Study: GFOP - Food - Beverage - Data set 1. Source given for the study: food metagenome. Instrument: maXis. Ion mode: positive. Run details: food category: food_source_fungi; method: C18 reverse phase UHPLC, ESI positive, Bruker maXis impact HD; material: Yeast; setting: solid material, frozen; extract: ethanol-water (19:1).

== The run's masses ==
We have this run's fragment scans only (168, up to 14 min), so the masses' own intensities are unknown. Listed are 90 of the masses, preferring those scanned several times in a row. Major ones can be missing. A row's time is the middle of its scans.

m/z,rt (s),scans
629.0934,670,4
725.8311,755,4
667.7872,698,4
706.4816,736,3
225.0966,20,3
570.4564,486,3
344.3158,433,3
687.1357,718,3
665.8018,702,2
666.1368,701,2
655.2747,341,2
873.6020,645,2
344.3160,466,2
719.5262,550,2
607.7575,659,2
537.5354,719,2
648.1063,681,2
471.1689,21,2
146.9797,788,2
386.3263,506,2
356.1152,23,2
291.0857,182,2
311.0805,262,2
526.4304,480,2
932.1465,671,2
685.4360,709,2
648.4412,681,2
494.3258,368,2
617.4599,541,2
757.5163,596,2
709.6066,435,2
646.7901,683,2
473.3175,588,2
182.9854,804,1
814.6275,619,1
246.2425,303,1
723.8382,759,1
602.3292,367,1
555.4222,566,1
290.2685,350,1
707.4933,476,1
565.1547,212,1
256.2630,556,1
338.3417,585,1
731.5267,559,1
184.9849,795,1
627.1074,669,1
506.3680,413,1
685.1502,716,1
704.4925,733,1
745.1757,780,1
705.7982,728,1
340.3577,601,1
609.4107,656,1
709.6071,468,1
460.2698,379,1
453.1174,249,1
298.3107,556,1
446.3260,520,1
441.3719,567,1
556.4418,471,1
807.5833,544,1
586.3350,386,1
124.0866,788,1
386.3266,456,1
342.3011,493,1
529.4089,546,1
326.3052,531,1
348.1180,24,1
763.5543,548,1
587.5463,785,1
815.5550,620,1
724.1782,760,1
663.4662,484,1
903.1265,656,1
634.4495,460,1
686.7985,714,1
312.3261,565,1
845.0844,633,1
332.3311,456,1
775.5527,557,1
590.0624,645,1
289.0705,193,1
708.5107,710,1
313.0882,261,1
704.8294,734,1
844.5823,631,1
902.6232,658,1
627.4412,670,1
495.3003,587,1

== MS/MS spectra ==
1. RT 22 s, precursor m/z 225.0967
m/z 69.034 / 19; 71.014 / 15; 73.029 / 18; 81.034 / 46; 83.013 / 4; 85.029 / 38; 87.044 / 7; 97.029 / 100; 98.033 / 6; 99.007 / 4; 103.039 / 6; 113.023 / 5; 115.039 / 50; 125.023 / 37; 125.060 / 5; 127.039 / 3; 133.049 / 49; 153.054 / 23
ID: C8H17O7+; most likely C8H16O7 as [M+H]+. No structure assigned. Estimated probability 1.00.
Structure candidates for C8H16O7 [M+H]+, most likely first:
- 0.14 ethyl (2R,3S,4R,5R)-2,3,4,5,6-pentahydroxyhexanoate, CCOC(=O)C(O)C(O)C(O)C(O)CO (in silico)
- 0.03 3-ethylperoxy-2,4,5,6-tetrahydroxyhexanal, CCOOC(C(O)C=O)C(O)C(O)CO
- 0.03 CCOCC(O)C(O)C(O)C(O)C(=O)O (in silico)
- 0.80 something else
Annotated peaks:
- m/z 69.034 C4H5O+
- m/z 71.014 C3H3O2+
- m/z 73.029 C3H5O2+
- m/z 81.034 C5H5O+
- m/z 85.029 C4H5O2+
- m/z 87.044 C4H7O2+
- m/z 97.029 C5H5O2+
- m/z 103.039 C4H7O3+
- m/z 113.023 C5H5O3+
- m/z 115.039 C5H7O3+
- m/z 125.023 C6H5O3+
- m/z 125.060 C7H9O2+
- m/z 133.049 C5H9O4+
- m/z 153.054 C8H9O3+

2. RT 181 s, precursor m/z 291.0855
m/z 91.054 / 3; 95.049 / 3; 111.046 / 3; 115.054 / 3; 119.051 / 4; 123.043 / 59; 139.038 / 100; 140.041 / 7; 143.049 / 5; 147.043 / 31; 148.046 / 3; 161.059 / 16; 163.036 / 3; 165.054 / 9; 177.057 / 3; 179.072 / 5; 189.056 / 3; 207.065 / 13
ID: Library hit: epicatechin; C15H14O6; [M+H]+; Oc1cc(O)cc2c1CC(O)C(c1ccc(O)c(O)c1)O2. The isomer 3`,4,4`,5,7-Pentahydroxyflavan (Oc1cc(O)c2c(c1)OC(c1ccc(O)c(O)c1)CC2O) fits about as well.
Annotated peaks:
- m/z 115.054 C9H7+
- m/z 123.043 C7H7O2+
- m/z 139.038 C7H7O3+
- m/z 143.049 C10H7O+
- m/z 147.043 C9H7O2+
- m/z 161.059 C10H9O2+
- m/z 165.054 C9H9O3+
- m/z 207.065 C11H11O4+

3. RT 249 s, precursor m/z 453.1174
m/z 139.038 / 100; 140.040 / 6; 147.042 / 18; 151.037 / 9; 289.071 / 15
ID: Tentatively Epigallocatechin 3-O-p-coumarate, O=C(C=Cc1ccc(O)cc1)OC1Cc2c(O)cc(O)cc2OC1c1cc(O)c(O)c(O)c1 or a related isomer (C24H20O9, [M+H]+). Estimated probability 0.52. Likely class: Flavonoids.
Structure candidates for C24H20O9 [M+H]+, most likely first:
- 0.38 Epigallocatechin 3-O-p-coumarate, O=C(C=Cc1ccc(O)cc1)OC1Cc2c(O)cc(O)cc2OC1c1cc(O)c(O)c(O)c1
- 0.62 something else
Annotated peaks:
- m/z 139.038 C7H7O3+
- m/z 289.071 C15H13O6+

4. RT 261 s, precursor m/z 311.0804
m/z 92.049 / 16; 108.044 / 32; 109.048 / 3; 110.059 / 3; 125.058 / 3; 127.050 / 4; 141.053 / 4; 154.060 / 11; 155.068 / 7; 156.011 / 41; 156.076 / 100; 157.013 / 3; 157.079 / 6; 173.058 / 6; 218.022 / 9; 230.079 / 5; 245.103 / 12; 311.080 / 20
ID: [M+H]+ of C12H14N4O4S, probably Sulfadimethoxine, COc1cc(NS(=O)(=O)c2ccc(N)cc2)nc(OC)n1. Estimated probability 0.79.
Structure candidates for C12H14N4O4S [M+H]+, most likely first:
- 0.79 Sulfadimethoxine, COc1cc(NS(=O)(=O)c2ccc(N)cc2)nc(OC)n1
- 0.09 sulphamoprine, COc1cc(OC)nc(NS(=O)(=O)c2ccc(N)cc2)n1
- 0.05 Sulfadoxine, COc1ncnc(NS(=O)(=O)c2ccc(N)cc2)c1OC
- 0.07 something else
Annotated peaks:
- m/z 92.049 C6H6N+ (*c1ccc(N)cc1)
- m/z 108.044 C6H6NO+
- m/z 154.060 C6H8N3O2+ (*Nc1cc(OC)nc(OC)n1)
- m/z 156.011 C6H6NO2S+ (*S(=O)(=O)c1ccc(N)cc1)
- m/z 156.076 C6H10N3O2+ (*Nc1cc(OC)nc(OC)n1)
- m/z 218.022 C6H8N3O4S+ (*S(=O)(=O)Nc1cc(OC)nc(OC)n1)
- m/z 245.103 C12H13N4O2+
- m/z 311.080 C12H15N4O4S+ precursor

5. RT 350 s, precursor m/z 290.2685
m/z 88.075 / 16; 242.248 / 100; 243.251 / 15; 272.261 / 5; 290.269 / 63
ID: C16H36NO3+; most likely C16H35NO3 as [M+H]+. No structure assigned. Estimated probability 0.81. Likely class: Organonitrogen compounds.
Structure candidates for C16H35NO3 [M+H]+, most likely first:
- 0.46 N,N-bis(2-hydroxyethyl)dodecan-1-amine oxide, CCCCCCCCCCCC[N+]([O-])(CCO)CCO
- 0.54 something else
Annotated peaks:
- m/z 88.075 C4H10NO+
- m/z 242.248 C15H32NO+
- m/z 290.269 C16H36NO3+ precursor

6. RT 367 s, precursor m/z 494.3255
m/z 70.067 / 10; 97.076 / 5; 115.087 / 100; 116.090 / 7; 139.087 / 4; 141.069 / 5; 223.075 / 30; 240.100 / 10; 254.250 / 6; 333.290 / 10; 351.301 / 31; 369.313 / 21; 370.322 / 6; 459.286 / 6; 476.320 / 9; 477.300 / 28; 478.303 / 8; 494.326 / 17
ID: C23H48N3O6S+; most likely C23H47N3O6S as [M+H]+. No structure assigned. Estimated probability 1.00. Likely class: Carboxylic acids and derivatives.
Structure candidates for C23H47N3O6S [M+H]+, most likely first:
- 0.21 CCCCCCCCCCCCCC(O)CC(=O)NC(CCCN)C(=O)NCCS(=O)(=O)O (in silico)
- 0.79 something else
Annotated peaks:
- m/z 97.076 C5H9N2+
- m/z 115.087 C5H11N2O+
- m/z 139.087 C7H11N2O+
- m/z 141.069 C11H9+
- m/z 333.290 C21H37N2O+
- m/z 351.301 C21H39N2O2+
- m/z 369.313 C21H41N2O3+
- m/z 459.286 C23H43N2O5S+
- m/z 477.300 C23H45N2O6S+
- m/z 494.326 C23H48N3O6S+ precursor

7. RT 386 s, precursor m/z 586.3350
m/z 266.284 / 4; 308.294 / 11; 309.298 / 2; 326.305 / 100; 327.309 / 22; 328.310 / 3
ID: A weak lead: PI-Cer 20:0;O2, C26H52NO11P, [M+H]+. Estimated probability 0.92.
Annotated peaks:
- m/z 266.284 C18H36N+
- m/z 308.294 C20H38NO+
- m/z 326.305 C20H40NO2+

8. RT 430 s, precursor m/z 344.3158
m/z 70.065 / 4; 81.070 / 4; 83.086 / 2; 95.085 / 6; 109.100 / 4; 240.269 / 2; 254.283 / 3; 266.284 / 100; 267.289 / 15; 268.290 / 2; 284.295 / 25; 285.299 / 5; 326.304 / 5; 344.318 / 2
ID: Lipid Cer 20:0;O2 (C20H41NO3, [M+H]+); chains and positions are not fixed. Estimated probability 0.98.
Annotated peaks:
- m/z 70.065 C4H8N+
- m/z 95.085 C7H11+
- m/z 266.284 C18H36N+
- m/z 284.295 C18H38NO+
- m/z 326.304 C20H40NO2+
- m/z 344.318 C20H42NO3+ precursor

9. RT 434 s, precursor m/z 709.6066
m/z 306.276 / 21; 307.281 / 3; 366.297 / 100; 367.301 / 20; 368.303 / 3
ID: Comes out with scan 8, and together they fit one molecule, C20H41NO3, as [M+H]+ there and [2M+Na]+ here. Probably Cer 20:0;O2, C20H41NO3, as [2M+Na]+. This ion alone may not settle the call. Estimated probability 0.84.
Annotated peaks:
- m/z 306.276 C18H37NNaO+
- m/z 366.297 C20H41NNaO3+

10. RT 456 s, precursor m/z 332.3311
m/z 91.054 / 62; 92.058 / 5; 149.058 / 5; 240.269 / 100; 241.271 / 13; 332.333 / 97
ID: Benzyl-dimethyl-tetradecylammonium, CCCCCCCCCCCCCC[N+](C)(C)Cc1ccccc1 or a close isomer (C23H42N, [M]+). Estimated probability 0.97. Likely class: Benzene and substituted derivatives.
Annotated peaks:
- m/z 91.054 C7H7+
- m/z 240.269 C16H34N+
- m/z 332.333 C23H42N+ precursor

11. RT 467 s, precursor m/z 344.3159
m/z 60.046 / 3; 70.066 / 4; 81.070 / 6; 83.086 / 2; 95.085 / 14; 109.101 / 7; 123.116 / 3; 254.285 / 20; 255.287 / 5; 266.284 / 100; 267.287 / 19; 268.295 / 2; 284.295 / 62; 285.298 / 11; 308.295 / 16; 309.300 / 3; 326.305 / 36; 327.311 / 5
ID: A weak lead: Cer 20:0;O2, C20H41NO3, [M+H]+. Estimated probability 0.62.
Annotated peaks:
- m/z 81.070 C6H9+
- m/z 95.085 C7H11+
- m/z 109.101 C8H13+
- m/z 254.285 C17H36N+
- m/z 266.284 C18H36N+
- m/z 284.295 C18H38NO+
- m/z 308.295 C20H38NO+
- m/z 326.305 C20H40NO2+

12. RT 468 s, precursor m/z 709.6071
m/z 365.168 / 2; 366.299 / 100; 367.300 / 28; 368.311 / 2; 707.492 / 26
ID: Elutes with scan 11, and together they fit one molecule, C20H41NO3, as [M+H]+ there and [2M+Na]+ here. Probably Cer 20:0;O2, C20H41NO3, as [2M+Na]+. This ion alone may not settle the call. Estimated probability 0.86.

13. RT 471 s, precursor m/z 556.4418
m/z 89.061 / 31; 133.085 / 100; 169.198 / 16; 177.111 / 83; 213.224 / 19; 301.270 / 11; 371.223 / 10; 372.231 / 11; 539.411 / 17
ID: Tentatively Octaethylene glycol monododecyl ether, CCCCCCCCCCCCOCCOCCOCCOCCOCCOCCOCCOCCO or a related isomer (C28H58O9, [M+NH4]+). Estimated probability 0.67. Likely class: Organooxygen compounds. A better scan would help confirm this.
Annotated peaks:
- m/z 89.061 C4H9O2+
- m/z 133.085 C6H13O3+
- m/z 177.111 C8H17O4+

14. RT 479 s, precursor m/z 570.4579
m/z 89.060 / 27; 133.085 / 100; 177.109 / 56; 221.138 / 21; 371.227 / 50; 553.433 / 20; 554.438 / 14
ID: C29H64NO9+; most likely C29H60O9 as [M+NH4]+. No structure assigned. Estimated probability 0.92.
Structure candidates for C29H60O9 [M+NH4]+, most likely first:
- 0.23 CCCCCCCCCCCC(C)OCCOCCOCCOCCOCCOCCOCCOCCO
- 0.06 CCCCCCCCCCCCCOCCOCCOCCOCCOCCOCCOCCOCCO
- 0.03 CCCCCCC(CCCCCC)OCCOCCOCCOCCOCCOCCOCCOCCO (in silico)
- 0.68 something else
Annotated peaks:
- m/z 89.060 C4H9O2+
- m/z 133.085 C6H13O3+
- m/z 221.138 C10H21O5+
- m/z 371.227 C16H35O9+
- m/z 553.433 C29H61O9+

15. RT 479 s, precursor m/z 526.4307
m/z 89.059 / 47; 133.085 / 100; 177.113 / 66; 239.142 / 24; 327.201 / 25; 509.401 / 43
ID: C27H60NO8+; most likely C27H56O8 as [M+NH4]+. No structure assigned. Estimated probability 0.93. Likely class: Organooxygen compounds.
Annotated peaks:
- m/z 327.201 C14H31O8+
- m/z 509.401 C27H57O8+

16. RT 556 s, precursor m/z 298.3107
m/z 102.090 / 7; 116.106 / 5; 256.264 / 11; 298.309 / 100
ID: C19H40NO+; most likely C19H39NO as [M+H]+. No structure assigned. Estimated probability 0.99.
Annotated peaks:
- m/z 116.106 C6H14NO+
- m/z 256.264 C16H34NO+
- m/z 298.309 C19H40NO+ precursor

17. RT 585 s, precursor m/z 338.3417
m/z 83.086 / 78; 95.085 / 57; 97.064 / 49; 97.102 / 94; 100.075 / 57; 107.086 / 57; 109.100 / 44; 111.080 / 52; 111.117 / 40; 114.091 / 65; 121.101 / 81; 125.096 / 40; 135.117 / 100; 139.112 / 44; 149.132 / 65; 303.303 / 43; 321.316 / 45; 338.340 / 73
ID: C22H44NO+; most likely C22H43NO as [M+H]+. No structure assigned. Estimated probability 0.95.
Annotated peaks:
- m/z 83.086 C6H11+
- m/z 95.085 C7H11+
- m/z 97.064 C6H9O+
- m/z 97.102 C7H13+
- m/z 100.075 C5H10NO+
- m/z 107.086 C8H11+
- m/z 111.080 C7H11O+
- m/z 111.117 C8H15+
- m/z 114.091 C6H12NO+
- m/z 121.101 C9H13+
- m/z 125.096 C8H13O+
- m/z 135.117 C10H15+
- m/z 139.112 C9H15O+
- m/z 149.132 C11H17+
- m/z 303.303 C22H39+
- m/z 321.316 C22H41O+
- m/z 338.340 C22H44NO+ precursor

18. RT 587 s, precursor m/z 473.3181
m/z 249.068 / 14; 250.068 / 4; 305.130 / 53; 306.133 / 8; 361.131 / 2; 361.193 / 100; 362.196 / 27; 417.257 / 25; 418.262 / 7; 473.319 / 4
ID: C29H46O3P+; most likely C29H45O3P as [M+H]+. No structure assigned. Estimated probability 0.94. Likely class: Benzene and substituted derivatives.
Structure candidates for C29H45O3P [M+H]+, most likely first:
- 0.25 CC(C)(C)c1ccc(OP(C)(=O)Oc2ccc(C(C)(C)C)cc2C(C)(C)C)c(C(C)(C)C)c1
- 0.14 bis(2,4-ditert-butylphenyl) methyl phosphite, COP(Oc1ccc(C(C)(C)C)cc1C(C)(C)C)Oc1ccc(C(C)(C)C)cc1C(C)(C)C
- 0.11 Cc1cc(C(C)(C)C)c(OP(O)Oc2ccc(C(C)(C)C)cc2C(C)(C)C)c(C(C)(C)C)c1
- 0.50 something else
Annotated peaks:
- m/z 249.068 C13H14O3P+
- m/z 305.130 C17H22O3P+
- m/z 361.193 C21H30O3P+
- m/z 417.257 C25H38O3P+
- m/z 473.319 C29H46O3P+ precursor

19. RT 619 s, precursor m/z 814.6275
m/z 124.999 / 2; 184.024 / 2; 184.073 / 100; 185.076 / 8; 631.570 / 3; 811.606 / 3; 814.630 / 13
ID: C46H89NO8P+; most likely C46H88NO8P as [M+H]+. No structure assigned. Estimated probability 0.99.
Annotated peaks:
- m/z 184.073 C5H15NO4P+
- m/z 814.630 C46H89NO8P+ precursor

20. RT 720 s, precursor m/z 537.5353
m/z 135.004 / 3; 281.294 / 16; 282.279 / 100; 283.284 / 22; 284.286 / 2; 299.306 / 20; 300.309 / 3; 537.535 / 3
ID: Tentatively N-[2-(hexadecanoylamino)ethyl]hexadecanamide, CCCCCCCCCCCCCCCC(=O)NCCNC(=O)CCCCCCCCCCCCCCC or a related isomer (C34H68N2O2, [M+H]+). Estimated probability 0.68. Likely class: Fatty Acyls.
Annotated peaks:
- m/z 281.294 C18H37N2+
- m/z 282.279 C18H36NO+
- m/z 299.306 C18H39N2O+
- m/z 537.535 C34H69N2O2+ precursor

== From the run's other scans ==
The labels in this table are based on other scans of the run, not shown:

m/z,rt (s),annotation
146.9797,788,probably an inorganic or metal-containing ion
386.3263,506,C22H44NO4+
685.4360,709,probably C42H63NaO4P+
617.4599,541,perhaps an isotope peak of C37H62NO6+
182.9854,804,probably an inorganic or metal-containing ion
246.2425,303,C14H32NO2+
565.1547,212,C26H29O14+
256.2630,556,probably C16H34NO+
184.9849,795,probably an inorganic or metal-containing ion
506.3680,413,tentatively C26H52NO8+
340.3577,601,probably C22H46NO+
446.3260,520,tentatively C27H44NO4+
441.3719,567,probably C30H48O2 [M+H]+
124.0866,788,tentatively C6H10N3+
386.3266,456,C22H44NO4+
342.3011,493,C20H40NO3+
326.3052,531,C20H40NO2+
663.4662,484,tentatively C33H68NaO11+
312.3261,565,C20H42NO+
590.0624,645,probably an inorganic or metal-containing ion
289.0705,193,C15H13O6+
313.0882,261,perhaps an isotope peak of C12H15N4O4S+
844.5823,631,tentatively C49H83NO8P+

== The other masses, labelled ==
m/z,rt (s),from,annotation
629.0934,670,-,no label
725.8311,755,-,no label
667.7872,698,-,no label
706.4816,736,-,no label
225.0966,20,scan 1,probably C8H16O7 [M+H]+
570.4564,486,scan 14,probably C29H60O9 [M+NH4]+
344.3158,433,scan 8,"Cer 20:0;O2, C20H41NO3 [M+H]+"
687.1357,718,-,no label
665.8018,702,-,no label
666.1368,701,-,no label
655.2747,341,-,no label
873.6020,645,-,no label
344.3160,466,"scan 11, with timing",probably [M+H]+ of the molecule that gives 709.6071 (likely Cer 20:0;O2)
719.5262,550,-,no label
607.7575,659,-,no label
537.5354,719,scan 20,"tentatively N-[2-(hexadecanoylamino)ethyl]hexadecanamide or an isomer, C34H68N2O2 [M+H]+, usually a lab contaminant"
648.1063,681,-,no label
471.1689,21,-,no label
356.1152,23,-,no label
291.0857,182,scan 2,"putatively epicatechin or an isomer, C15H14O6 [M+H]+"
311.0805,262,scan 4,"likely Sulfadimethoxine, C12H14N4O4S [M+H]+, often an added standard"
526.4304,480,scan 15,probably C27H56O8 [M+NH4]+
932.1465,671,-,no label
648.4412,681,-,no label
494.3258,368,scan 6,probably C23H47N3O6S [M+H]+
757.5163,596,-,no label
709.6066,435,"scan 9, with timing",probably [2M+Na]+ of the molecule that gives 344.3158 (Cer 20:0;O2)
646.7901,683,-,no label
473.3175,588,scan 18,probably C29H45O3P [M+H]+
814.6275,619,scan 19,probably C46H88NO8P [M+H]+
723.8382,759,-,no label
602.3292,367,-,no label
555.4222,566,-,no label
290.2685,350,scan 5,probably C16H35NO3 [M+H]+
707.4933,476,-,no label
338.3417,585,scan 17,probably C22H43NO [M+H]+
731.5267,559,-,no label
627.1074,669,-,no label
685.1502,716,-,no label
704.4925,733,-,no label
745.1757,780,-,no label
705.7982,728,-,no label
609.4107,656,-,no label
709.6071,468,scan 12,"likely Cer 20:0;O2, C20H41NO3 [2M+Na]+"
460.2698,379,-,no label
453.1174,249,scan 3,"tentatively Epigallocatechin 3-O-p-coumarate or an isomer, C24H20O9 [M+H]+"
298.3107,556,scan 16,probably C19H39NO [M+H]+
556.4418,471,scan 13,"tentatively Octaethylene glycol monododecyl ether or an isomer, C28H58O9 [M+NH4]+, usually a lab contaminant"
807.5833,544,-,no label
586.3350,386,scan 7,"tentatively PI-Cer 20:0;O2, C26H52NO11P [M+H]+"
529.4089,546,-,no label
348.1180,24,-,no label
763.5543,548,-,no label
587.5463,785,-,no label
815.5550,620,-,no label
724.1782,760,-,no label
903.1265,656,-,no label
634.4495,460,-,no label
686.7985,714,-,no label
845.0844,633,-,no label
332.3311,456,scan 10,"Benzyl-dimethyl-tetradecylammonium or an isomer, C23H42N [M]+, usually a lab contaminant"
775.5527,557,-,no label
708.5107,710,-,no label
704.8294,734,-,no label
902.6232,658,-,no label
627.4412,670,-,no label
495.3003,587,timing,probably [M+Na]+ of the molecule that gives 473.3175 (C29H45O3P)

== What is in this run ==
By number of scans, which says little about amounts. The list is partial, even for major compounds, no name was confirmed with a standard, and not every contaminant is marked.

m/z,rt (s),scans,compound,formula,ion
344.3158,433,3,Cer 20:0;O2,C20H41NO3,[M+H]+
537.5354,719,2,"tentatively N-[2-(hexadecanoylamino)ethyl]hexadecanamide or an isomer, usually a lab contaminant",C34H68N2O2,[M+H]+
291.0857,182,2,putatively epicatechin or an isomer,C15H14O6,[M+H]+
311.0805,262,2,"likely Sulfadimethoxine, often an added standard",C12H14N4O4S,[M+H]+
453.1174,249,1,tentatively Epigallocatechin 3-O-p-coumarate or an isomer,C24H20O9,[M+H]+
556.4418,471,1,"tentatively Octaethylene glycol monododecyl ether or an isomer, usually a lab contaminant",C28H58O9,[M+NH4]+
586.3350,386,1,tentatively PI-Cer 20:0;O2,C26H52NO11P,[M+H]+
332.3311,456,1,"Benzyl-dimethyl-tetradecylammonium or an isomer, usually a lab contaminant",C23H42N,[M]+